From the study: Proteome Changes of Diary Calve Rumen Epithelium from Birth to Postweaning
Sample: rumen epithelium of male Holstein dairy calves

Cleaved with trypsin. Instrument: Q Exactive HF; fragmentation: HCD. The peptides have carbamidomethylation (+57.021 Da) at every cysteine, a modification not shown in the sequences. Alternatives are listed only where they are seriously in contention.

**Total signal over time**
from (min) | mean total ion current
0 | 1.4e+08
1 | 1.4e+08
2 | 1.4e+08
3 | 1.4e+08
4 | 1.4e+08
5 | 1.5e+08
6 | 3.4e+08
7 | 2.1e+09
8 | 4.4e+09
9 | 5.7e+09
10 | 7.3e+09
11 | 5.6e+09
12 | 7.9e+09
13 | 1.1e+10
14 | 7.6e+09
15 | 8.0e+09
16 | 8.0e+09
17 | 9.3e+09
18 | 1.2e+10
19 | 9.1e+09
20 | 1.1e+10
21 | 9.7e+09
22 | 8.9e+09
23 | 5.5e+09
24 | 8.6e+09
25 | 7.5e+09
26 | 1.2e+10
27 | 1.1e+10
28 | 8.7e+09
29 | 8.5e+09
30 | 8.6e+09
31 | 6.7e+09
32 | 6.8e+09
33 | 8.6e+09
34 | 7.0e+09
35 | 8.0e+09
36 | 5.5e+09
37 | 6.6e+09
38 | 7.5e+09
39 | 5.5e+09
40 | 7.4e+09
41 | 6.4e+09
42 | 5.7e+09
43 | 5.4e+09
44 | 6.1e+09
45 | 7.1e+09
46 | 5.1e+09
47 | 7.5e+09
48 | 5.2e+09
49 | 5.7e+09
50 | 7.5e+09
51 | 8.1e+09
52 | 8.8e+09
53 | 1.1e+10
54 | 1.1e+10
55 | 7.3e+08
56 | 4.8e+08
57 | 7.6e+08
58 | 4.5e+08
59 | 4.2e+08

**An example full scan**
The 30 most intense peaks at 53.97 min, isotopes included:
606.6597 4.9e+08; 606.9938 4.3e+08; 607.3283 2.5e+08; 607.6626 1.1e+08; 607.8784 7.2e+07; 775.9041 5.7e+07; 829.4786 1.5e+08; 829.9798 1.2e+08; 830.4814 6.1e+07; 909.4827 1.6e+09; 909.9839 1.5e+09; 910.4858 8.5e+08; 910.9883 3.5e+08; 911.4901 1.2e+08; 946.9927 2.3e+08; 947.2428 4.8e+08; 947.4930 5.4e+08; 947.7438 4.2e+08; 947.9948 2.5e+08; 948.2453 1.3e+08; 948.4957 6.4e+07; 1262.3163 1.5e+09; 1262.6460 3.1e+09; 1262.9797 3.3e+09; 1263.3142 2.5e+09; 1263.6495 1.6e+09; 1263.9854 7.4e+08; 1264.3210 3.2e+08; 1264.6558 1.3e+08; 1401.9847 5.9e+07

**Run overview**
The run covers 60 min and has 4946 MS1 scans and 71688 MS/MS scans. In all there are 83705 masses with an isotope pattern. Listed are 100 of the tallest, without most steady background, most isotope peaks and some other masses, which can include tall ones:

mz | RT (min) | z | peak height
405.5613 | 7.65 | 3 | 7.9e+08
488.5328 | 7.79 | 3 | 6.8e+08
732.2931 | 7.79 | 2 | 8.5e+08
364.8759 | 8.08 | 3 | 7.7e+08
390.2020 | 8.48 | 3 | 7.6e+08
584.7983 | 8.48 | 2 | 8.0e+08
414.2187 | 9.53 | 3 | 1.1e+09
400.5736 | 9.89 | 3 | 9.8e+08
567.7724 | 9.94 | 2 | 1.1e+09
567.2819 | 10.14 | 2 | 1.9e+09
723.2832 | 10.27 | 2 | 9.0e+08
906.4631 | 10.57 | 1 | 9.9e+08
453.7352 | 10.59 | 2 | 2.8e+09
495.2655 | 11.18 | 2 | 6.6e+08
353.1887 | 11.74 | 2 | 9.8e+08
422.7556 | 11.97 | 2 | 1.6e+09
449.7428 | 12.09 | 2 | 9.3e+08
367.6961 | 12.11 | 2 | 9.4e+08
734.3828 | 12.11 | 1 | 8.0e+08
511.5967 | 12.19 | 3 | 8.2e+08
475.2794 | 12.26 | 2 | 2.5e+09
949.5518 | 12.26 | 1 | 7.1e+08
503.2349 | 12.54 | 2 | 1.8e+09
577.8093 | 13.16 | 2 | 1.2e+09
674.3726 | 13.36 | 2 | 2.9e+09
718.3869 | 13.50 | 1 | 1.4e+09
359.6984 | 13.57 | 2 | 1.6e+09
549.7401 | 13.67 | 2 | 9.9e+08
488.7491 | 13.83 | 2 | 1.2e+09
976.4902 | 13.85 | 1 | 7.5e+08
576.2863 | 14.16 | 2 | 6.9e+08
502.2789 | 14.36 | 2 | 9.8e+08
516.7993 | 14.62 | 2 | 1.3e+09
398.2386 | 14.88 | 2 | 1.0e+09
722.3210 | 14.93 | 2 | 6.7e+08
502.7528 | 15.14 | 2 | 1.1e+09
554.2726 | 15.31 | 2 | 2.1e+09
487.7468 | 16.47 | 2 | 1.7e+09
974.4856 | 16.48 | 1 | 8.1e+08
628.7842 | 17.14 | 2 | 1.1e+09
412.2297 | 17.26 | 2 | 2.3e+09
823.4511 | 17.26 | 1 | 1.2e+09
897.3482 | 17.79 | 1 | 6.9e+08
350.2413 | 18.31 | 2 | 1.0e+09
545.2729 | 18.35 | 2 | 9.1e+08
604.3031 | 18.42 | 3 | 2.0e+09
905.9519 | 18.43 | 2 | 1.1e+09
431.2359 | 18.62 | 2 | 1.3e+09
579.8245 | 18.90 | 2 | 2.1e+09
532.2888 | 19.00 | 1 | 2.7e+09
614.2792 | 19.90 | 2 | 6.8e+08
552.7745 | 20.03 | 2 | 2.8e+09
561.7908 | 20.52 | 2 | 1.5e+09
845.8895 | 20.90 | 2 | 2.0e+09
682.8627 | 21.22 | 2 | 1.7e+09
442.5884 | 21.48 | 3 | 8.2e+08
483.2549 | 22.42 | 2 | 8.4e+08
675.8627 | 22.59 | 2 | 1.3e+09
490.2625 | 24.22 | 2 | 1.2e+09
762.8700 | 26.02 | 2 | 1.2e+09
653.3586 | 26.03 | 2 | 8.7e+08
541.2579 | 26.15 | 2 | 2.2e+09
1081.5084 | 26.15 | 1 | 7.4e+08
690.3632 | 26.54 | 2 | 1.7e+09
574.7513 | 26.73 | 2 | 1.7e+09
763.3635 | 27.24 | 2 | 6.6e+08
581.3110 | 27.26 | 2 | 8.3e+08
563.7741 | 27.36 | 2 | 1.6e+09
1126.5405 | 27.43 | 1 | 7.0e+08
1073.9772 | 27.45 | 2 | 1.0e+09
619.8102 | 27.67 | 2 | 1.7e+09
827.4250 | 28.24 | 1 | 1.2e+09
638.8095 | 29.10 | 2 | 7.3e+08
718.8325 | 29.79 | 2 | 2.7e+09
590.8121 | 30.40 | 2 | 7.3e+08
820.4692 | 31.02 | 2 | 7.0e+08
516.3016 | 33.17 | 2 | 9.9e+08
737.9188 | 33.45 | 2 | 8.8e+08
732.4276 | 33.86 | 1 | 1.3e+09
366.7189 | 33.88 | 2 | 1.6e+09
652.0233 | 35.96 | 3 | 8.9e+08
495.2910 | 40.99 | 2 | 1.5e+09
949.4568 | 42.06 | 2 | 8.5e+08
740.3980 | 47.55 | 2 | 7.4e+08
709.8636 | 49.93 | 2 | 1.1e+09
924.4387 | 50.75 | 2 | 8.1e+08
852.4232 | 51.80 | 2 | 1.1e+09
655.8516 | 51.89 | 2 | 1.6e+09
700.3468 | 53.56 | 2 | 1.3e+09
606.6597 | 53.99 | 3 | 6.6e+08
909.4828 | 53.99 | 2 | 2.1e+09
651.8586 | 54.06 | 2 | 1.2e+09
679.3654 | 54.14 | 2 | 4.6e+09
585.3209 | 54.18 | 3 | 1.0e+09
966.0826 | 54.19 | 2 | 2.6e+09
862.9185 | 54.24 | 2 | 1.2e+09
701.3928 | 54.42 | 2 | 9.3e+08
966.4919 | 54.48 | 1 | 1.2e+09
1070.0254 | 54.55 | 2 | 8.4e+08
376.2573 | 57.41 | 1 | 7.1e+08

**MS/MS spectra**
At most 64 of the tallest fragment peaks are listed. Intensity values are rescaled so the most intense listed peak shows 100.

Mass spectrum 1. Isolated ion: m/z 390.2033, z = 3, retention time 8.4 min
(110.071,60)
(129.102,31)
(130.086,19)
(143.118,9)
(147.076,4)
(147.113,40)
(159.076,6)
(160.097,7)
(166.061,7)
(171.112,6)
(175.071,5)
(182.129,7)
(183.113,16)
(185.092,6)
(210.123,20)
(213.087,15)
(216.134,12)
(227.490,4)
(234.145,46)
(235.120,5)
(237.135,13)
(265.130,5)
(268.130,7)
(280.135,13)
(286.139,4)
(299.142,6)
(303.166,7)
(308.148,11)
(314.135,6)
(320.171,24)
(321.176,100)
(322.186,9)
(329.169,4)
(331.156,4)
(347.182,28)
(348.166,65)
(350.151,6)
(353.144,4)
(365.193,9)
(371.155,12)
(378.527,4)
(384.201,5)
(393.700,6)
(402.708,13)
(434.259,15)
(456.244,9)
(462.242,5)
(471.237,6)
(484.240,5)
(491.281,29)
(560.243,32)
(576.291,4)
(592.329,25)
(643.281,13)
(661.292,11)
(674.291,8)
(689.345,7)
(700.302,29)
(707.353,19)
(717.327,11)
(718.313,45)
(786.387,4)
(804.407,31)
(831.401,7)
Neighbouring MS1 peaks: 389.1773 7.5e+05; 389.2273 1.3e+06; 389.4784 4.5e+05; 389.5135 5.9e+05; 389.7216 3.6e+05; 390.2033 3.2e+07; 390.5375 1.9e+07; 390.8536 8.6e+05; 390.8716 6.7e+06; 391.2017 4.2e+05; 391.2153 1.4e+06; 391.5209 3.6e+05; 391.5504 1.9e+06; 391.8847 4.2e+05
Peptide matches:
- QVHPDTGISSK (near certain, 99%)
Protein: Histone H2B type 1-K (H2BC12, Q2M2T1) (or a close relative)
Peaks accounted for: 321.176 (y3) | 348.166 (b3-17) | 110.071 (immonium H) | 234.145 (y2) | 718.313 (b7-17) | 147.113 (y1) | 560.243 (b5-17) | 804.407 (y8) | 129.102 (y1-18) | 491.281 (y5) | 347.182 (b3-18) | 592.329 (y6) | 210.123 (b2-18) | 707.353 (y7) | 130.086 (y1-17) | 213.087 (int(PD)) | 434.259 (y4) | 402.708 (y8^2+) | 237.135 (int(VH)) | 280.135 (b5-18^2+) | 371.155 (int(PDTG)) | 216.134 (y2-18) | 661.292 (b6-17) | 717.327 (b7-18) | 143.118 (int(GI-28)) | 365.193 (b3) | 831.401 (b8-17) | 303.166 (y3-18) | 689.345 (y7-18) | 171.112 (int(GI)) | 185.092 (int(PD-28)) | 471.237 (y9^2+) | 314.135 (int(PDT)) | 159.076 (int(TG)) | 393.700 (y8-18^2+) | 484.240 (int(PDTGI)) | 175.071 (int(SS)) | 384.201 (parent-18^3+) | 462.242 (b4) | 235.120 (int(HP)) | 147.076 (int(SS-28))

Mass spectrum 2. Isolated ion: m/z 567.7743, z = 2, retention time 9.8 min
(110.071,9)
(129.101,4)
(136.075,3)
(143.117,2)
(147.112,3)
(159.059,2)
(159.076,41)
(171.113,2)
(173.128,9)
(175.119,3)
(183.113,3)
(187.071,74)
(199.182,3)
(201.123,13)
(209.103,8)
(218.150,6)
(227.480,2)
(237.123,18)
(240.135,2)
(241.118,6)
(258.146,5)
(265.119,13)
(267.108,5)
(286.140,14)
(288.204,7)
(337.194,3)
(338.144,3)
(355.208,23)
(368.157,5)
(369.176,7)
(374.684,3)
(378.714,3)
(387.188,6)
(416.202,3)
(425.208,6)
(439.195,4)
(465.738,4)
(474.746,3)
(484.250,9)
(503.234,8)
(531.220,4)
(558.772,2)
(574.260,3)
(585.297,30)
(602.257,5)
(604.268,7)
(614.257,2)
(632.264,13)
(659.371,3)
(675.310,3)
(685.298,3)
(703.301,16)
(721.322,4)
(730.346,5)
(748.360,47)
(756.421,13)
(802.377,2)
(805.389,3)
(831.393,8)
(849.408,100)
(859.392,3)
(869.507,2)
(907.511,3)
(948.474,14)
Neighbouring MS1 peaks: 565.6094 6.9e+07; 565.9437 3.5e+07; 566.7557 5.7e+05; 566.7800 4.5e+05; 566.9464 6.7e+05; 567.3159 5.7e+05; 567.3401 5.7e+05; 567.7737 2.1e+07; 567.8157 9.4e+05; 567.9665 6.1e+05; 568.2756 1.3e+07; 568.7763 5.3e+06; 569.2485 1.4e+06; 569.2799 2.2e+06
Peptide matches:
- DAVTYTEHAK (near certain, 99%)
Protein: Histone H4 (P62803)
Peaks accounted for: 849.408 (y7) | 187.071 (b2) | 748.360 (y6) | 159.076 (a2) | 585.297 (y5) | 355.208 (y3) | 237.123 (int(TY-28)) | 948.474 (y8) | 286.140 (b3) | 265.119 (int(TY)) | 201.123 (y2-17) | 484.250 (y4) | 110.071 (immonium H) | 831.393 (y7-18) | 209.103 (int(HA)) | 369.176 (b4-18) | 425.208 (y7^2+) | 218.150 (y2) | 387.188 (b4) | 368.157 (int(TEH)) | 730.346 (y6-18) | 258.146 (a3) | 267.108 (int(EH)) | 531.220 (int(YTEH)) | 439.195 (int(TEHA)) | 465.738 (y8-18^2+) | 129.101 (y1-18) | 374.684 (y6^2+) | 147.112 (y1) | 416.202 (y7-18^2+) | 136.075 (immonium Y) | 338.144 (int(EHA)) | 474.746 (y8^2+) | 171.113 (int(AV)) | 558.772 (parent-18^2+) | 143.117 (int(AV-28))

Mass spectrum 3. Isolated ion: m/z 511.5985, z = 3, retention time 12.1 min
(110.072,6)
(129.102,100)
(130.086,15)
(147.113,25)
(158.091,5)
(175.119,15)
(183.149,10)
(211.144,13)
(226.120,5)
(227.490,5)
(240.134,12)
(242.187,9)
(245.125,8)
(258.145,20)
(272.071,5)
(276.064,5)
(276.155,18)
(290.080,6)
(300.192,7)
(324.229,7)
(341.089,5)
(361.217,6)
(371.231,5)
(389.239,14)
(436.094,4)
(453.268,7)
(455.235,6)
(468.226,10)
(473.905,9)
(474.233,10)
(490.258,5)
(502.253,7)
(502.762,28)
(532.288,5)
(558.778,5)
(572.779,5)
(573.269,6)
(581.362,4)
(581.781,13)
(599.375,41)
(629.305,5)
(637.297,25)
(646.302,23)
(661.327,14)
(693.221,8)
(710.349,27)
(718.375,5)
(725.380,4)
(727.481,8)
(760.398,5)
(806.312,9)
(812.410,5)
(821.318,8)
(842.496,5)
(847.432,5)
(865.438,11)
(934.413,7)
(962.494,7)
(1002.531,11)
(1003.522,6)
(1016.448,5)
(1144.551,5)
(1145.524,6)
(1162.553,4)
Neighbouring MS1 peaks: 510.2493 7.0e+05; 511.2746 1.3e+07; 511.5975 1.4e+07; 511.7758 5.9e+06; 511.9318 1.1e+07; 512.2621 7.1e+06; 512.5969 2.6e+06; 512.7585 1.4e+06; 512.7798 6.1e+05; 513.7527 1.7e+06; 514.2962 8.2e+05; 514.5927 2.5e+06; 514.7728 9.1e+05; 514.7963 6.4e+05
Peptide matches:
- LKECCDKPLLEK (near certain, 99%)
Protein: Albumin (ALB, P02769)
Peaks accounted for: 129.102 (y1-18) | 599.375 (y5) | 710.349 (y11^2+) | 147.113 (y1) | 637.297 (y10-18^2+) | 646.302 (y10^2+) | 258.145 (y2-18) | 276.155 (y2) | 130.086 (y1-17) | 389.239 (y3) | 211.144 (int(PL)) | 581.781 (y9^2+) | 1002.531 (y8) | 183.149 (int(PL-28)) | 806.312 (b6) | 242.187 (b2) | 473.905 (y11^3+) | 727.481 (y6) | 934.413 (b7) | 453.268 (int(PLLE)) | 324.229 (int(PLL)) | 300.192 (y5^2+) | 290.080 (int(EC)) | 573.269 (y9-17^2+) | 1145.524 (y9-17) | 272.071 (int(EC-18)) | 371.231 (b3) | 842.496 (y7) | 1144.551 (b9) | 572.779 (b9^2+) | 276.064 (int(CD)) | 436.094 (int(CCD)) | 1162.553 (y9) | 581.362 (y5-18)

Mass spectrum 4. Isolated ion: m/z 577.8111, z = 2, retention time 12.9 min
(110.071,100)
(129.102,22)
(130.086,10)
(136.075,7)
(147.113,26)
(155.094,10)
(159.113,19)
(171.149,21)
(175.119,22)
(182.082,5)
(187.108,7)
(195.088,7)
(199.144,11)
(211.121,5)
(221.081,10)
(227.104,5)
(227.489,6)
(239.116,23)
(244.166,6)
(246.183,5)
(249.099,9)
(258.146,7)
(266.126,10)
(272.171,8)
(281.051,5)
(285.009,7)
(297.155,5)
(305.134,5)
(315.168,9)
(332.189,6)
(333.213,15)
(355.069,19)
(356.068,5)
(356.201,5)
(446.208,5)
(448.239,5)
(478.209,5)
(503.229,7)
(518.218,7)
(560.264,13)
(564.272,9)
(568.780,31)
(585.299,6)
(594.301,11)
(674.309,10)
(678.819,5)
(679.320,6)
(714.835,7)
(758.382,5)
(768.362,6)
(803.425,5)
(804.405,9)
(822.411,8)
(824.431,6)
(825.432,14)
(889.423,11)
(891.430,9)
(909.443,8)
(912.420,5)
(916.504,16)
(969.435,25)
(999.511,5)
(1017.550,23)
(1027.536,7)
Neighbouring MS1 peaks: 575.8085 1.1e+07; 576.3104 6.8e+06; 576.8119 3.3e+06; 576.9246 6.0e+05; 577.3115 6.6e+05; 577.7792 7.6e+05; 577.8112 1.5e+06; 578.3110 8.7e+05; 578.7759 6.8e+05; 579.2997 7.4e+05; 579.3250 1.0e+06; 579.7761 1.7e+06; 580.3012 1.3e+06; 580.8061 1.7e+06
Peptide matches:
- HTLNQIDSVK (near certain, 99%)
Protein: Alpha-2-HS-glycoprotein (AHSG, P12763)
Peaks accounted for: 110.071 (immonium H) | 147.113 (y1) | 1017.550 (y9) | 239.116 (b2) | 129.102 (y1-18) | 916.504 (y8) | 333.213 (y3) | 594.301 (b5) | 130.086 (y1-17) | 891.430 (b8-18) | 804.405 (b7-18) | 822.411 (b7) | 909.443 (b8) | 211.121 (a2) | 448.239 (y4) | 803.425 (y7) | 246.183 (y2)

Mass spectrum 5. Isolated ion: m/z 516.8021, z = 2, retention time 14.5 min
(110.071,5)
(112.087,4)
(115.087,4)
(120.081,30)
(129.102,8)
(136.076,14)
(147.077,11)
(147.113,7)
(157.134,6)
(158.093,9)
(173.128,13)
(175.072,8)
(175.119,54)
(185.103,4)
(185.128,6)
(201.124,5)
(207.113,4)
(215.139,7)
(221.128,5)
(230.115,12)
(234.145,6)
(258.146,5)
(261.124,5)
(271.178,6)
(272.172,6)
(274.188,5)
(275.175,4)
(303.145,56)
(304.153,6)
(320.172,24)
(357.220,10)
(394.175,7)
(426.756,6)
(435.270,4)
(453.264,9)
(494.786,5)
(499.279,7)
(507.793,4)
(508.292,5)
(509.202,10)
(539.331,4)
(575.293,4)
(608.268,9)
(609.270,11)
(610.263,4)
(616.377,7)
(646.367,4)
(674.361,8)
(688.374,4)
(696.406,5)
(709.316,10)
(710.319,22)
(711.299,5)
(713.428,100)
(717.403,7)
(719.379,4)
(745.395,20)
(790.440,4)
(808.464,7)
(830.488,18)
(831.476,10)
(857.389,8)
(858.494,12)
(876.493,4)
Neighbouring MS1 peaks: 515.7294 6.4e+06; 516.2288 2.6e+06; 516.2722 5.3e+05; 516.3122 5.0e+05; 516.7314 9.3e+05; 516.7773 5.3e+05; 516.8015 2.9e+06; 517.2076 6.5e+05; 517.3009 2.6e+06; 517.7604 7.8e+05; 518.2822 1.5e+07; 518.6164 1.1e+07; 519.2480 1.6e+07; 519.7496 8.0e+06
Peptide matches:
- YRPGTVALR (near certain, 99%)
Protein: Histone H3.1 (P68432) (or a close relative)
Peaks accounted for: 713.428 (y7) | 303.145 (b2-17) | 175.119 (y1) | 320.172 (b2) | 745.395 (b7) | 136.076 (immonium Y) | 173.128 (int(TV-28)) | 357.220 (y7^2+) | 158.093 (y1-17) | 674.361 (b6) | 616.377 (y6) | 717.403 (a7) | 185.128 (int(AL)) | 426.756 (y8-17^2+) | 271.178 (y2-17) | 157.134 (int(AL-28)) | 201.124 (int(TV)) | 696.406 (y7-17) | 258.146 (int(GTV)) | 508.292 (parent-17^2+) | 646.367 (a6) | 435.270 (y8^2+) | 112.087 (immonium R-17) | 507.793 (parent-18^2+) | 575.293 (b5)
Probable co-eluting peptide: SSFTVDCSK, 2+, precursor 515.73. Ions: 147.113 (y1) | 175.072 (b2) | 234.145 (y2) | 394.175 (y3) | 509.202 (y4) | 608.268 (y5) | 709.316 (y6)

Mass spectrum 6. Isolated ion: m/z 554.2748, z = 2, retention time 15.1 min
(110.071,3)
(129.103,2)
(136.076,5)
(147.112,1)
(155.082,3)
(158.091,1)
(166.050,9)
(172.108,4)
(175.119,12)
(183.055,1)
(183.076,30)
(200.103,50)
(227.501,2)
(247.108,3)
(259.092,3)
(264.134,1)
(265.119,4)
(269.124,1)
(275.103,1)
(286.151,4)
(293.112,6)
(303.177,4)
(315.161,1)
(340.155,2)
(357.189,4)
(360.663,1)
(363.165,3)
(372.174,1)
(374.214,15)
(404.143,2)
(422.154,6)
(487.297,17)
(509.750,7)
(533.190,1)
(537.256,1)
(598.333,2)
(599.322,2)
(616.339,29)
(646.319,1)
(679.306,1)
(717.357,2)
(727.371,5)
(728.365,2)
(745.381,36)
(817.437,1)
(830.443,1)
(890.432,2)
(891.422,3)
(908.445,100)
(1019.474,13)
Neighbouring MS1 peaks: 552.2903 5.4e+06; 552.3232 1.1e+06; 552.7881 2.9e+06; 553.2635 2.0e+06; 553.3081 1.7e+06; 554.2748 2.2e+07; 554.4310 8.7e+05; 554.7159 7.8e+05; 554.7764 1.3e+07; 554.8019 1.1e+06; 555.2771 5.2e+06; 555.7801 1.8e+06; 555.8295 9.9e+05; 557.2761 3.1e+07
Peptide matches:
- AQYEEIAQR (near certain, 99%)
Protein: KRT4 protein (KRT4, A4IFP2)
Peaks accounted for: 908.445 (y7) | 200.103 (b2) | 745.381 (y6) | 183.076 (b2-17) | 616.339 (y5) | 487.297 (y4) | 374.214 (y3) | 1019.474 (y8-17) | 175.119 (y1) | 509.750 (y8-18^2+) | 293.112 (int(YE)) | 422.154 (int(YEE)) | 136.076 (immonium Y) | 727.371 (y6-18) | 265.119 (int(YE-28)) | 172.108 (a2) | 357.189 (y3-17) | 303.177 (y2) | 286.151 (y2-17) | 891.422 (y7-17) | 363.165 (b3) | 259.092 (int(EE)) | 598.333 (y5-18) | 890.432 (y7-18) | 404.143 (int(YEE-18)) | 158.091 (y1-17) | 275.103 (int(YE-18)) | 372.174 (int(EEI))

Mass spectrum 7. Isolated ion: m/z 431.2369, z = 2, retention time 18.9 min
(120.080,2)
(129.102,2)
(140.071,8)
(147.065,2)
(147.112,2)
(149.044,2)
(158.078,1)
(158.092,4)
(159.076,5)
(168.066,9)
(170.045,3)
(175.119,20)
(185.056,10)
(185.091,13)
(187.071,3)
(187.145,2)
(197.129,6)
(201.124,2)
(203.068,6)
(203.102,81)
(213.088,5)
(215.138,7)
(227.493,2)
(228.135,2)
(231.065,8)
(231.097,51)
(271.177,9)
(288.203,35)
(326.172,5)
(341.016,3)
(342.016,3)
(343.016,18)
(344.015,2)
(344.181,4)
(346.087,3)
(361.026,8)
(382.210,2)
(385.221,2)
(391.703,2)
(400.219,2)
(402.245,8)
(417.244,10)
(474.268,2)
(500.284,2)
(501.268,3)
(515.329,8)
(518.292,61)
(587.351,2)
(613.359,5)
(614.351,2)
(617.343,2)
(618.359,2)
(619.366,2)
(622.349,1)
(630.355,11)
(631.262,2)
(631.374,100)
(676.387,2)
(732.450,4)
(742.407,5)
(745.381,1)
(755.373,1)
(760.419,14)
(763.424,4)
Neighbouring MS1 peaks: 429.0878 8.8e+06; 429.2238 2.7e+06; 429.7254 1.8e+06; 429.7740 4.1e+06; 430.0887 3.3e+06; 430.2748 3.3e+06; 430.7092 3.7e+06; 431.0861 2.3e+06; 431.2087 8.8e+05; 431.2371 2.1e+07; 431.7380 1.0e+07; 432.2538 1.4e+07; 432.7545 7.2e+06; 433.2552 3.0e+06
Peptide matches:
- TEITELR (near certain, 99%)
Protein: IF rod domain-containing protein (KRT13, A0A3Q1LJB2)
Peaks accounted for: 631.374 (y5) | 203.102 (a2) | 518.292 (y4) | 231.097 (b2) | 288.203 (y2) | 175.119 (y1) | 760.419 (y6) | 417.244 (y3) | 271.177 (y2-17) | 215.138 (int(IT)) | 197.129 (int(IT-18)) | 742.407 (y6-18) | 213.088 (b2-18) | 326.172 (b3-18) | 344.181 (b3) | 158.092 (y1-17) | 501.268 (y4-17) | 614.351 (y5-17) | 500.284 (y4-18) | 187.145 (int(IT-28)) | 400.219 (y3-17)
Probable co-eluting peptide: DDDLNLR, 2+, precursor 430.71. Ions: 346.087 (b3) | 402.245 (y3) | 515.329 (y4) | 630.355 (y5) | 745.381 (y6)

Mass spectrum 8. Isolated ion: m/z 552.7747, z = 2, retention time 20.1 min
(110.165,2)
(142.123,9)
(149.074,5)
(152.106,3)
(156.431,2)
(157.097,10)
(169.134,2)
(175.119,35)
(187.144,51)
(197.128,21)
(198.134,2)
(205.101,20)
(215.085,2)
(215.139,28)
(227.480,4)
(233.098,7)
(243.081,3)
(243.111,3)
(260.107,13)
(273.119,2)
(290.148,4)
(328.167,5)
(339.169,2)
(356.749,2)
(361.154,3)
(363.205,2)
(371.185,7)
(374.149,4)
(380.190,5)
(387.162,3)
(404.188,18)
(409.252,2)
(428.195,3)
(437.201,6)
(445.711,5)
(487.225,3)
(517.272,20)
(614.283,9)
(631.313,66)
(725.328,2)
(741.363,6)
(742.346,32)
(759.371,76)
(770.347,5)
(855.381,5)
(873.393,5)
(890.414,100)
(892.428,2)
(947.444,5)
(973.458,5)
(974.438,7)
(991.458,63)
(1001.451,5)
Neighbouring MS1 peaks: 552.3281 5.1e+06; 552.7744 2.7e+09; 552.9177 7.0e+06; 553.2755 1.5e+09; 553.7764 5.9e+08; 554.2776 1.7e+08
Peptide matches:
- LTMQNLNDR (toss-up, 50%)
- ITMQNLNDR (toss-up, 50%)
Protein: KRT15 protein (KRT15, Q17QL7) (or a close relative)
Peaks accounted for (best match): 890.414 (y7) | 759.371 (y6) | 631.313 (y5) | 991.458 (y8) | 187.144 (a2) | 175.119 (y1) | 742.346 (y6-17) | 215.139 (b2) | 197.128 (b2-18) | 517.272 (y4) | 404.188 (y3) | 260.107 (int(MQ)) | 614.283 (y5-17) | 974.438 (y8-17) | 371.185 (y6-18^2+) | 741.363 (y6-18) | 437.201 (y7-17^2+) | 973.458 (y8-18) | 380.190 (y6^2+) | 328.167 (b3-18) | 873.393 (y7-17) | 445.711 (y7^2+) | 290.148 (y2) | 374.149 (int(MQN)) | 387.162 (y3-17) | 243.111 (int(QN)) | 361.154 (int(TMQ)) | 487.225 (y8-18^2+) | 273.119 (y2-17)

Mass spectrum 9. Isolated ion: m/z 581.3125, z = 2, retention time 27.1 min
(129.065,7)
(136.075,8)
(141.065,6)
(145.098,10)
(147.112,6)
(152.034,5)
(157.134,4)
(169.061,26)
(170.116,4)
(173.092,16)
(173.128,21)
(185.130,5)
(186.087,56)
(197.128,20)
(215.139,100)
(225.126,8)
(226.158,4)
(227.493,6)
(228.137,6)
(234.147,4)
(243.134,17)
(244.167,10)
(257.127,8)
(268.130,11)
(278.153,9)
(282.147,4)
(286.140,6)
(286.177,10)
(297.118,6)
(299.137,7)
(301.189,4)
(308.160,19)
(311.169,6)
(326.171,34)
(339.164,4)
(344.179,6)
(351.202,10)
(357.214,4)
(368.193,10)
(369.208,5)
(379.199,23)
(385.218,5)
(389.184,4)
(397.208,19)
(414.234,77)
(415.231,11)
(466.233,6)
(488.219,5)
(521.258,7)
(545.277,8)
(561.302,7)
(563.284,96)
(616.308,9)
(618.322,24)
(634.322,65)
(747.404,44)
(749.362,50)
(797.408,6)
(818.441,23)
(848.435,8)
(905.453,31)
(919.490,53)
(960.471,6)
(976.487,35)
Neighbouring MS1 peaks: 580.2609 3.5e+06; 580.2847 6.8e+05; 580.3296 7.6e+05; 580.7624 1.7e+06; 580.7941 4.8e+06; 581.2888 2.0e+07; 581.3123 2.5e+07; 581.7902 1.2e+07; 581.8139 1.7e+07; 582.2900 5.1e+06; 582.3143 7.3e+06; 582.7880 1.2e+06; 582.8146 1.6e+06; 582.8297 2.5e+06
Peptide matches:
- EITALAPSTMK (near certain, 99%)
Protein: Actin, cytoplasmic 2 (ACTG1, P63258) (or a close relative)
Peaks accounted for: 215.139 (a2) | 563.284 (y5) | 634.322 (y6) | 919.490 (y9) | 747.404 (y7) | 326.171 (b3-18) | 818.441 (y8) | 379.199 (y3) | 397.208 (b4-18) | 243.134 (b2) | 173.092 (int(TA)) | 268.130 (int(PST-18)) | 286.177 (int(ITA)) | 145.098 (int(TA-28)) | 616.308 (y6-18) | 278.153 (y2) | 225.126 (b2-18) | 545.277 (y5-18) | 286.140 (int(PST)) | 466.233 (y4) | 147.112 (y1) | 344.179 (b3) | 185.130 (int(AL)) | 157.134 (int(AL-28)) | 282.147 (y5^2+) | 357.214 (int(TALA))
Probable co-eluting peptide: GQAGVM(+15.99)GFPGPK, 2+, precursor 581.29. Ions: 186.087 (b2) | 244.167 (y2) | 749.362 (y7) | 848.435 (y8) | 905.453 (y9) | 976.487 (y10)

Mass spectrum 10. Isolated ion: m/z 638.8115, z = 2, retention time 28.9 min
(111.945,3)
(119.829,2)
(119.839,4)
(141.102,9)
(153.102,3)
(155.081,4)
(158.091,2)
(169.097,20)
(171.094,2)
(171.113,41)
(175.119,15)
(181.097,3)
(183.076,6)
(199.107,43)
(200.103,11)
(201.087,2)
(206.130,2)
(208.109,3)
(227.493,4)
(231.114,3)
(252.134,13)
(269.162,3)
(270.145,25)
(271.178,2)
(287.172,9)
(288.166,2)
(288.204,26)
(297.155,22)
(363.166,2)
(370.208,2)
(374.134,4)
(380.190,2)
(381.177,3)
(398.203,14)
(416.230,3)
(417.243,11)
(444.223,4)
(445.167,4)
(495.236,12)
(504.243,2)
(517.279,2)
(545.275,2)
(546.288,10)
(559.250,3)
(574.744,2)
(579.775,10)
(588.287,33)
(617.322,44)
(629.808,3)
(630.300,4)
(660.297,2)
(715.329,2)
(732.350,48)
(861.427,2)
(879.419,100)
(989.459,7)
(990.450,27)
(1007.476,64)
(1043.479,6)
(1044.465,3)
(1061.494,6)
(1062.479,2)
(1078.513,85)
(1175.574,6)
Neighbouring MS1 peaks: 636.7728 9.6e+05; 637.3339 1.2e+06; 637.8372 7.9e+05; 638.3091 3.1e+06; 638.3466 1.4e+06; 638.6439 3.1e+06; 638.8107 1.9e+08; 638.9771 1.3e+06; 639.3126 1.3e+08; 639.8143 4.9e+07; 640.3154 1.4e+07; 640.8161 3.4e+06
Peptide matches:
- TPAQFDAEELR (near certain, 99%)
Protein: Annexin A1 (ANXA1, P46193)
Peaks accounted for: 879.419 (y7) | 1078.513 (y9) | 1007.476 (y8) | 732.350 (y6) | 617.322 (y5) | 199.107 (b2) | 171.113 (a2) | 588.287 (y10^2+) | 990.450 (y8-17) | 288.204 (y2) | 270.145 (b3) | 297.155 (int(PAQ)) | 169.097 (int(PA)) | 175.119 (y1) | 398.203 (b4) | 252.134 (b3-18) | 495.236 (y8-18^2+) | 200.103 (int(AQ)) | 417.243 (y3) | 546.288 (y4) | 579.775 (y10-17^2+) | 141.102 (int(PA-28)) | 989.459 (y8-18) | 1175.574 (y10) | 1061.494 (y9-17) | 183.076 (int(AE-18)) | 444.223 (int(PAQF)) | 630.300 (parent-17^2+) | 629.808 (parent-18^2+) | 181.097 (b2-18) | 559.250 (int(PAQFD)) | 381.177 (b4-17) | 545.275 (b5) | 715.329 (y6-17) | 271.178 (y2-17) | 504.243 (y8^2+) | 660.297 (b6) | 370.208 (a4) | 517.279 (a5) | 201.087 (int(AE)) | 380.190 (b4-18) | 158.091 (y1-17)

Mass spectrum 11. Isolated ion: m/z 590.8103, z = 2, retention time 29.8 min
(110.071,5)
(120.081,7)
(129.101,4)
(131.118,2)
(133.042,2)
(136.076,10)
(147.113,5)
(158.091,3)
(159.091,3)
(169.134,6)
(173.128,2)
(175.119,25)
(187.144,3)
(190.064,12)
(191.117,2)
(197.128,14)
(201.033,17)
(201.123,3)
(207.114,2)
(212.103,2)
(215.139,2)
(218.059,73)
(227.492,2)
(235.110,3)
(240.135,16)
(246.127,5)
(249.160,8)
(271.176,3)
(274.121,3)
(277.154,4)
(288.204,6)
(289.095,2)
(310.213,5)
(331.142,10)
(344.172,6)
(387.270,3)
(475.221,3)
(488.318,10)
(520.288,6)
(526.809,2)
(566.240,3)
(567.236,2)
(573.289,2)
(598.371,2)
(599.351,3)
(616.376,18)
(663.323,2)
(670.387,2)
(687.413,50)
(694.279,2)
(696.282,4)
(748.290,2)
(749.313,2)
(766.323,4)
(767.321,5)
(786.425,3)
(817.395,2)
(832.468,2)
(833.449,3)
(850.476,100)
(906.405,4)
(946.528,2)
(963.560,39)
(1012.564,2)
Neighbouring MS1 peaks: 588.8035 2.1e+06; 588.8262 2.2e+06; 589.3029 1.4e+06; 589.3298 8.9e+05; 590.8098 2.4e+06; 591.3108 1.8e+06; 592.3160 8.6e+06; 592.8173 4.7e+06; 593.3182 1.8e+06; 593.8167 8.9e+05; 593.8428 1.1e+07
Peptide matches:
- GCIYAQTVLR (near certain, 99%)
Protein: Alpha-2-macroglobulin like 1 (A2ML1, F1MB32)
Peaks accounted for: 850.476 (y7) | 218.059 (b2) | 687.413 (y6) | 963.560 (y8) | 175.119 (y1) | 616.376 (y5) | 190.064 (a2) | 136.076 (immonium Y) | 488.318 (y4) | 331.142 (b3) | 249.160 (int(IY-28)) | 288.204 (y2) | 246.127 (int(CI-28)) | 277.154 (int(IY)) | 833.449 (y7-17) | 387.270 (y3) | 201.123 (int(TV)) | 235.110 (int(YA)) | 158.091 (y1-17) | 271.176 (y2-17) | 599.351 (y5-17) | 274.121 (int(CI)) | 832.468 (y7-18) | 133.042 (immonium C(cam)) | 207.114 (int(YA-28)) | 670.387 (y6-17) | 173.128 (int(TV-28)) | 946.528 (y8-17) | 598.371 (y5-18)

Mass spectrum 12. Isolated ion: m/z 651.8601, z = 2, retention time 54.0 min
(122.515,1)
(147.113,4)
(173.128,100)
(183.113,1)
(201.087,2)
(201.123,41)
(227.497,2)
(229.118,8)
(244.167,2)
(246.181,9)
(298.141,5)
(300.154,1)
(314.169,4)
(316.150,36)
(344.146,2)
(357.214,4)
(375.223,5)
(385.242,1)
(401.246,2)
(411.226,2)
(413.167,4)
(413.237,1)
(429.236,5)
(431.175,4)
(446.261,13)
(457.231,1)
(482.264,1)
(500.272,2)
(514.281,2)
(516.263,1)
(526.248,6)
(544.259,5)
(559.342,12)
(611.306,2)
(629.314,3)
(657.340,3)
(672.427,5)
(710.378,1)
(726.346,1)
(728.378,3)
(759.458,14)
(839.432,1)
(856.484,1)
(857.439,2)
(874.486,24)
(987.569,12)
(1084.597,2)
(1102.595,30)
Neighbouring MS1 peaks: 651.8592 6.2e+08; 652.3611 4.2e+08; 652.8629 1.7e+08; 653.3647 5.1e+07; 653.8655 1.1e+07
Peptide matches:
- SLDLDSIIAEVK (near certain, 99%)
Protein: Keratin, type II cytoskeletal 5 (KRT5, Q5XQN5) (or a close relative)
Peaks accounted for: 173.128 (a2) | 201.123 (b2) | 316.150 (b3) | 1102.595 (y10) | 874.486 (y8) | 759.458 (y7) | 446.261 (y4) | 559.342 (y5) | 987.569 (y9) | 246.181 (y2) | 229.118 (int(LD)) | 526.248 (b5-18) | 375.223 (y3) | 298.141 (b3-18) | 429.236 (b4) | 544.259 (b5) | 672.427 (y6) | 431.175 (int(DLDS)) | 147.113 (y1) | 314.169 (int(IAE)) | 357.214 (y3-18) | 344.146 (int(DLD)) | 411.226 (b4-18) | 201.087 (int(AE)) | 385.242 (int(SIIA)) | 516.263 (a5) | 413.237 (int(IAEV)) | 300.154 (int(AEV)) | 856.484 (y8-18) | 457.231 (int(LDLD)) | 183.113 (b2-18)

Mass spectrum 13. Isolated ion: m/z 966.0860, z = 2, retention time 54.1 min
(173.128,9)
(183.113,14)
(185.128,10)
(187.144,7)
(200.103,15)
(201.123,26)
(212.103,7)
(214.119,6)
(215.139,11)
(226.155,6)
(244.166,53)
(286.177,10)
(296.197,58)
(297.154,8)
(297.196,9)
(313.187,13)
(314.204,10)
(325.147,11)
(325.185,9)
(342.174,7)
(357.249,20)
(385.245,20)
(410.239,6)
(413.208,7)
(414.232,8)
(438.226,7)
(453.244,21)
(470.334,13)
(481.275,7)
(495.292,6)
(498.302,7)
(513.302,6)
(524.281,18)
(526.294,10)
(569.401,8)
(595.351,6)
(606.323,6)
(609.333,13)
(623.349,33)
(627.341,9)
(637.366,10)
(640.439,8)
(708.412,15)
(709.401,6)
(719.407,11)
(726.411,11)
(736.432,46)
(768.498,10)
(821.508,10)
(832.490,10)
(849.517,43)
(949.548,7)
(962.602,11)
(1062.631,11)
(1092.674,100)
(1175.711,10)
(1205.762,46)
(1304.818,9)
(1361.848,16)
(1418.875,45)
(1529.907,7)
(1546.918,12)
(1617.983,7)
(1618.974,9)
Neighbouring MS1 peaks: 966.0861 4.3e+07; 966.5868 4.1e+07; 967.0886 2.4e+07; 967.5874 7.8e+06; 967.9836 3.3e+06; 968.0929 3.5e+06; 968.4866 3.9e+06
Peptide matches:
- VTIAQGGVLPNIQAVLLPK (near certain, 99%)
Protein: Histone H2A.J (H2AJ, Q3ZBX9) (or a close relative)
Peaks accounted for: 1092.674 (y10) | 296.197 (b3-18) | 244.166 (y2) | 1205.762 (y11) | 1418.875 (y14) | 623.349 (int(PNIQAV)) | 201.123 (b2) | 453.244 (int(PNIQ)) | 385.245 (b4) | 357.249 (y3) | 524.281 (int(PNIQA)) | 1361.848 (y13) | 200.103 (int(AQ)) | 708.412 (b8-18) | 183.113 (b2-18) | 470.334 (y4) | 609.333 (b7-18) | 313.187 (int(IAQ)) | 1546.918 (y15) | 726.411 (b8) | 215.139 (int(TI)) | 768.498 (y7) | 286.177 (int(TIA)) | 314.204 (b3) | 185.128 (int(IA)) | 1304.818 (y12) | 325.185 (int(LPN)) | 627.341 (b7) | 173.128 (a2) | 1618.974 (y16 13C) | 640.439 (y6) | 414.232 (int(TIAQ)) | 569.401 (y5) | 1529.907 (y15-17) | 212.103 (int(PN)) | 342.174 (int(QGGV)) | 1617.983 (y16) | 187.144 (int(TI-28)) | 495.292 (b5-18) | 226.155 (y2-18) | 513.302 (b5) | 214.119 (int(GGV))

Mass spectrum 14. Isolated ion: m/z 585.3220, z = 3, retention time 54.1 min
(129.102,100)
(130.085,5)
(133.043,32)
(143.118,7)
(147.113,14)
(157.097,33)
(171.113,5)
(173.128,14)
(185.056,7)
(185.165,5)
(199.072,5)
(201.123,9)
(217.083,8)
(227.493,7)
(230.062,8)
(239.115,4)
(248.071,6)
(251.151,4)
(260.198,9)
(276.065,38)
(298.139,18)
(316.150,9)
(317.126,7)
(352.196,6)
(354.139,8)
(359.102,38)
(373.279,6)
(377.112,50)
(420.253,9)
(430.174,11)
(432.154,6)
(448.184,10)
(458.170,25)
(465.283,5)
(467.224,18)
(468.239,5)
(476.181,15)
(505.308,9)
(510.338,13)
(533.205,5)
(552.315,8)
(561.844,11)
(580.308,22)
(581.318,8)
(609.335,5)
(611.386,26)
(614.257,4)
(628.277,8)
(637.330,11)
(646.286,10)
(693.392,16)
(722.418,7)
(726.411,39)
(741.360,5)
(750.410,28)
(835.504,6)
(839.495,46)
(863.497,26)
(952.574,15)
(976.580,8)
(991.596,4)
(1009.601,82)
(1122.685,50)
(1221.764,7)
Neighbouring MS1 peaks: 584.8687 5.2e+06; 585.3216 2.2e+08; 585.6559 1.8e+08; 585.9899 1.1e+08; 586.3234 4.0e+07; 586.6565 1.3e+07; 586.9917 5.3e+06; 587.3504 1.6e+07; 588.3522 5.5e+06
Peptide matches:
- GVCDTVLGLLDTHLIK (near certain, 99%)
Protein: 14-3-3 protein sigma (SFN, Q0VC36)
Peaks accounted for: 129.102 (a2) | 1009.601 (y9) | 377.112 (int(CDT)) | 1122.685 (y10) | 839.495 (y7) | 726.411 (y6) | 359.102 (int(CDT-18)) | 276.065 (int(CD)) | 157.097 (b2) | 133.043 (immonium C(cam)) | 611.386 (y5) | 467.224 (int(LDTH)) | 298.139 (int(DTV-18)) | 476.181 (int(VCDT)) | 952.574 (y8) | 173.128 (int(TV-28)) | 147.113 (y1) | 510.338 (y4) | 561.844 (y10^2+) | 316.150 (int(DTV)) | 201.123 (int(TV)) | 420.253 (y7^2+) | 260.198 (y2) | 505.308 (y9^2+) | 354.139 (int(DTH)) | 217.083 (int(DT)) | 317.126 (b3) | 1221.764 (y11) | 143.118 (int(LG-28)) | 352.196 (int(THL)) | 432.154 (b4) | 248.071 (int(CD-28)) | 373.279 (y3) | 533.205 (b5) | 171.113 (int(LG)) | 465.283 (int(THLI)) | 130.085 (y1-17) | 199.072 (int(DT-18)) | 251.151 (int(HL)) | 614.257 (b6-18) | 991.596 (y9-18) | 239.115 (int(TH))

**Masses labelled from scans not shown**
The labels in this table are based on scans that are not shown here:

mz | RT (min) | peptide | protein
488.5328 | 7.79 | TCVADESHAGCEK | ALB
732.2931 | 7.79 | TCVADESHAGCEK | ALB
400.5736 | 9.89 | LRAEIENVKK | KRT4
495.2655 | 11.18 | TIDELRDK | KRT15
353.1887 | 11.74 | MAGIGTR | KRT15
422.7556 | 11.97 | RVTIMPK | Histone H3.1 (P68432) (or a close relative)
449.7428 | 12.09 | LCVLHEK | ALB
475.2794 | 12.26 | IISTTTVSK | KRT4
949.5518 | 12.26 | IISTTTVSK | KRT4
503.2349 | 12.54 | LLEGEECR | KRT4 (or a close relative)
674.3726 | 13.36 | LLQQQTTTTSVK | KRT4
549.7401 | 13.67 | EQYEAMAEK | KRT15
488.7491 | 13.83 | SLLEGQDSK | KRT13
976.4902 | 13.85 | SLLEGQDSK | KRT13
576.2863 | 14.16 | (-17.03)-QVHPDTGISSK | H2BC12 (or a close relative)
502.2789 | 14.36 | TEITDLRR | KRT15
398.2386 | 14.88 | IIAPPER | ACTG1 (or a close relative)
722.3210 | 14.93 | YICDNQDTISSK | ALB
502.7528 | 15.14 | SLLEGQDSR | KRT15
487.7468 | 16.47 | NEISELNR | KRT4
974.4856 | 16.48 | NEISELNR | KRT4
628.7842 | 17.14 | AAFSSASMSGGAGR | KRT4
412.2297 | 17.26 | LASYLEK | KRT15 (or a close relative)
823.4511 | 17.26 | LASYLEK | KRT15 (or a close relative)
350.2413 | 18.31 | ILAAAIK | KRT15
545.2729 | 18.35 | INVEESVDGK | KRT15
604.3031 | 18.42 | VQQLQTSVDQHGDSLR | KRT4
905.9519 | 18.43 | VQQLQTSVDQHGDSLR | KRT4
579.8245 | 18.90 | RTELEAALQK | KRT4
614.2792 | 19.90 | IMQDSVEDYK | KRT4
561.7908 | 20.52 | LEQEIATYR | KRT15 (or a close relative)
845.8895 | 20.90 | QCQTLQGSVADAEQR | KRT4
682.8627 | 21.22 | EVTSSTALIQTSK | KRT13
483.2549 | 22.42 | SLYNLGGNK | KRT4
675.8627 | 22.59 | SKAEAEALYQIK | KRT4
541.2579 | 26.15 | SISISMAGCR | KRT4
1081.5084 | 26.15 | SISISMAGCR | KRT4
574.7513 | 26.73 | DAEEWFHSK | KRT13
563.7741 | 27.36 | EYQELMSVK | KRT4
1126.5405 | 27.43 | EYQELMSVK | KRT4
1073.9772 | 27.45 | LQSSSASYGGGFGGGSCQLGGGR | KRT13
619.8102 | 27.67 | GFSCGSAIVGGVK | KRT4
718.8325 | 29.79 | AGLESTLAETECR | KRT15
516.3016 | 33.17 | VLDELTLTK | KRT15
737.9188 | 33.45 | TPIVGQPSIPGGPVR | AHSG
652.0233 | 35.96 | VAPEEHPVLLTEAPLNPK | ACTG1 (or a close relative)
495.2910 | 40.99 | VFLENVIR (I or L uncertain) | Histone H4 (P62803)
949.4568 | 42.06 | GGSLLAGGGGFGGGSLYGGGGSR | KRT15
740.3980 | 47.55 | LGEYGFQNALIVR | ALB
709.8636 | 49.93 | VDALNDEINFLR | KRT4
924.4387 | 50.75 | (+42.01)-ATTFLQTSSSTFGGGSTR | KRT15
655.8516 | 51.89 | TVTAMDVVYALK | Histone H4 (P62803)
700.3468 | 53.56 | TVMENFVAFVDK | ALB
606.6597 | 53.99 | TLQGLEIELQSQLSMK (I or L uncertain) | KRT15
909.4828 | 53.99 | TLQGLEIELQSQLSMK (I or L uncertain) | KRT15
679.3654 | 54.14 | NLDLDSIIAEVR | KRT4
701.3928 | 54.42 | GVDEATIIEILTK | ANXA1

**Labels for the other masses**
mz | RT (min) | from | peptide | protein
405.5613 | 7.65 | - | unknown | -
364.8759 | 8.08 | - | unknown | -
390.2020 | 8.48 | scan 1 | QVHPDTGISSK | H2BC12 (or a close relative)
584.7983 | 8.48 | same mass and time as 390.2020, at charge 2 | QVHPDTGISSK | H2BC12 (or a close relative)
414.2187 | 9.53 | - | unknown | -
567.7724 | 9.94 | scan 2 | DAVTYTEHAK | Histone H4 (P62803)
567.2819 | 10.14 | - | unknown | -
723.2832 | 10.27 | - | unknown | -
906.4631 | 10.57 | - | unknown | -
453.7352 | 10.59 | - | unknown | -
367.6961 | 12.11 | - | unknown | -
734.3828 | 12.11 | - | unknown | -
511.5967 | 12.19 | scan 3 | LKECCDKPLLEK | ALB
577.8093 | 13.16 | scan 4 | HTLNQIDSVK | AHSG
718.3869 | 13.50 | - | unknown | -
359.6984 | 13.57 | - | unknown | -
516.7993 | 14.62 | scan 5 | YRPGTVALR | Histone H3.1 (P68432) (or a close relative)
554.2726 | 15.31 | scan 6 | AQYEEIAQR | KRT4
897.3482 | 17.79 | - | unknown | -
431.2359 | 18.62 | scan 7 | TEITELR | KRT13
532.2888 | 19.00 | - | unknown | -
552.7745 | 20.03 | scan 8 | LTMQNLNDR (I or L uncertain) | KRT15 (or a close relative)
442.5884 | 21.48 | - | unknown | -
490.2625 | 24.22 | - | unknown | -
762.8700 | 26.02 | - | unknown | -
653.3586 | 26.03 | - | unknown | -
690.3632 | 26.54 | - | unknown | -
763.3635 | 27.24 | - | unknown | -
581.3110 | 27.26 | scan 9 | EITALAPSTMK | ACTG1 (or a close relative)
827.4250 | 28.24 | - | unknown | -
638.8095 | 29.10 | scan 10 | TPAQFDAEELR | ANXA1
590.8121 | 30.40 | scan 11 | GCIYAQTVLR | A2ML1
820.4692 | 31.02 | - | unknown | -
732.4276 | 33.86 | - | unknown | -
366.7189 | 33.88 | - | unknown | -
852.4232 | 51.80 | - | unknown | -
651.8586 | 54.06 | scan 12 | SLDLDSIIAEVK | KRT5 (or a close relative)
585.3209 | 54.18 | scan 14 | GVCDTVLGLLDTHLIK | SFN
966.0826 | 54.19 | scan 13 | VTIAQGGVLPNIQAVLLPK | H2AJ (or a close relative)
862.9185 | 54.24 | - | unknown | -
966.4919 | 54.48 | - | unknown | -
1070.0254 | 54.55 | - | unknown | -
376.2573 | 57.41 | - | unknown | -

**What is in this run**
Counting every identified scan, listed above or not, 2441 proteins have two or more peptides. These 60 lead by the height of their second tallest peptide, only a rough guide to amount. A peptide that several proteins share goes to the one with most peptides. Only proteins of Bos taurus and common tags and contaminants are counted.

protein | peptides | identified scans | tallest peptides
KRT4 protein (KRT4, A4IFP2) | 123 | 549 | 4.6e+09 2.9e+09 2.5e+09
KRT15 protein (KRT15, Q17QL7) | 77 | 386 | 2.8e+09 2.7e+09 2.3e+09
Histone H2A.J (H2AJ, Q3ZBX9) (or a close relative) | 7 | 14 | 2.6e+09 2.0e+09 1.5e+09
IF rod domain-containing protein (KRT13, A0A3Q1LJB2) | 37 | 210 | 1.7e+09 1.7e+09 1.3e+09
Histone H2B type 1-K (H2BC12, Q2M2T1) (or a close relative) | 10 | 30 | 2.2e+09 1.7e+09 7.6e+08
Histone H4 (P62803) | 14 | 42 | 1.6e+09 1.5e+09 1.1e+09
Histone H3.1 (P68432) | 9 | 14 | 1.6e+09 1.3e+09 7.8e+08
Albumin (ALB, P02769) | 82 | 229 | 1.3e+09 9.3e+08 8.5e+08
Actin, cytoplasmic 2 (ACTG1, P63258) | 43 | 129 | 1.0e+09 8.9e+08 8.4e+08
Alpha-2-HS-glycoprotein (AHSG, P12763) | 20 | 97 | 1.2e+09 8.8e+08 3.6e+08
14-3-3 protein sigma (SFN, Q0VC36) | 33 | 82 | 1.0e+09 7.8e+08 5.3e+08
Annexin A1 (ANXA1, P46193) | 35 | 101 | 9.3e+08 7.3e+08 6.5e+08
Carbonic anhydrase 1 (CA1, Q1LZA1) | 30 | 127 | 5.4e+08 5.3e+08 3.6e+08
Keratin, type II cytoskeletal 5 (KRT5, Q5XQN5) | 42 | 123 | 1.2e+09 5.2e+08 4.9e+08
Elongation factor 1-alpha 1 (EEF1A1, P68103) | 34 | 81 | 8.1e+08 5.0e+08 3.0e+08
Annexin A2 (ANXA2, P04272) | 34 | 71 | 4.5e+08 3.8e+08 3.7e+08
Protein S100-A2 (S100A2, P10462) | 10 | 23 | 3.6e+08 3.5e+08 7.1e+07
Involucrin (IVL, A0ABI0P6Q9) | 34 | 77 | 3.1e+08 2.8e+08 2.5e+08
Hemoglobin fetal subunit beta (P02081) | 17 | 34 | 3.4e+08 2.8e+08 1.8e+08
AHNAK nucleoprotein (AHNAK, A0A3Q1NE82) | 241 | 337 | 2.8e+08 2.7e+08 2.6e+08
Hemoglobin subunit alpha (HBA, P01966) | 18 | 43 | 5.1e+08 2.7e+08 2.6e+08
Galectin (LGALS7, A0A3Q1MTP5) | 16 | 37 | 2.9e+08 2.7e+08 2.5e+08
Peptidyl-prolyl cis-trans isomerase A (PPIA, P62935) | 15 | 43 | 3.4e+08 2.6e+08 2.1e+08
Histone H1.1 (H1-1, G3N131) | 11 | 15 | 4.9e+08 2.6e+08 9.9e+07
Tubulin alpha-1B chain (P81947) (or a close relative) | 26 | 61 | 3.3e+08 2.5e+08 1.7e+08
Macrophage migration inhibitory factor (MIF, P80177) | 3 | 10 | 3.7e+08 2.5e+08 1.1e+07
Alpha-2-macroglobulin like 1 (A2ML1, F1MB32) | 78 | 123 | 7.3e+08 2.3e+08 1.4e+08
Serpin domain-containing protein (LOC786410, F1MMS7) | 46 | 80 | 2.5e+08 2.2e+08 1.7e+08
Heat shock protein beta-1 (HSPB1, Q3T149) | 25 | 52 | 2.5e+08 2.2e+08 2.2e+08
Peroxiredoxin-1 (PRDX1, Q5E947) | 16 | 34 | 2.4e+08 2.2e+08 2.1e+08
Protein S100 (S100A11, A0ABI0NLF3) | 4 | 6 | 2.2e+08 2.0e+08 4.2e+07
Tubulin beta-5 chain (TUBB5, Q2KJD0) | 29 | 62 | 2.1e+08 1.9e+08 1.1e+08
Glyceraldehyde-3-phosphate dehydrogenase (GAPDH, P10096) | 24 | 52 | 3.3e+08 1.9e+08 1.9e+08
Desmoplakin (DSP, E1BKT9) | 191 | 307 | 2.0e+08 1.7e+08 1.6e+08
Pyruvate kinase (PKM2, Q3ZC87) | 38 | 64 | 2.1e+08 1.7e+08 1.2e+08
Protein S100-A4 (S100A4, P35466) | 10 | 15 | 1.7e+08 1.7e+08 1.1e+08
Fatty acid-binding protein 5 (FABP5, P55052) | 18 | 36 | 1.6e+08 1.6e+08 1.4e+08
Thymosin beta-4 (TMSB4, P62326) | 6 | 10 | 2.4e+08 1.6e+08 3.4e+07
Alpha-1-antiproteinase (SERPINA1, P34955) | 33 | 53 | 2.5e+08 1.5e+08 1.3e+08
Triosephosphate isomerase (TPI1, Q5E956) | 18 | 34 | 2.7e+08 1.5e+08 1.5e+08
Junction plakoglobin (JUP, Q8SPJ1) | 44 | 86 | 2.6e+08 1.4e+08 1.1e+08
Vimentin (VIM, P48616) | 41 | 81 | 3.0e+08 1.4e+08 1.1e+08
Histone H1.3 (H1-3, A7MAZ5) | 4 | 8 | 3.4e+08 1.4e+08 5.7e+07
Serotransferrin (TF, Q29443) | 45 | 89 | 2.1e+08 1.3e+08 1.3e+08
Methanethiol oxidase (SELENBP1, Q2KJ32) | 33 | 60 | 1.4e+08 1.3e+08 8.4e+07
Heat shock cognate 71 kDa protein (HSPA8, P19120) | 42 | 84 | 1.7e+08 1.2e+08 1.1e+08
Elongation factor 2 (EEF2, Q3SYU2) | 47 | 70 | 1.6e+08 1.2e+08 7.1e+07
Heat shock 70 kDa protein 1A (HSPA1A, Q27975) | 35 | 64 | 1.5e+08 1.2e+08 1.1e+08
Alpha-enolase (ENO1, Q9XSJ4) | 26 | 60 | 1.4e+08 1.2e+08 1.2e+08
14-3-3 protein epsilon (YWHAE, P62261) | 20 | 45 | 1.6e+08 1.2e+08 9.0e+07
Keratin, type II cytoskeletal 78 (KRT78, A6QNX5) | 33 | 55 | 1.2e+08 1.1e+08 1.0e+08
Peroxiredoxin-6 (PRDX6, O77834) | 21 | 40 | 1.7e+08 1.1e+08 1.1e+08
Keratin, type I cytoskeletal 14 (KRT14, F1MC11) | 18 | 37 | 1.5e+08 1.1e+08 8.1e+07
Collagen alpha-2(I) chain (COL1A2, P02465) | 17 | 26 | 1.5e+08 1.1e+08 6.9e+07
Glutathione S-transferase P (GSTP1, P28801) | 14 | 25 | 1.2e+08 1.1e+08 1.0e+08
14-3-3 protein zeta/delta (YWHAZ, P63103) | 11 | 23 | 1.4e+08 1.1e+08 6.1e+07
Myosin light polypeptide 6 (MYL6, P60661) | 9 | 11 | 1.2e+08 1.1e+08 4.1e+07
Plakophilin-1 (PKP1, Q28161) | 41 | 91 | 1.1e+08 1.0e+08 1.0e+08
ATP synthase F(1) complex catalytic subunit beta, mitochondrial (ATP5F1B, P00829) | 24 | 33 | 1.4e+08 1.0e+08 8.5e+07
Annexin A5 (ANXA5, P81287) | 20 | 28 | 1.2e+08 1.0e+08 8.2e+07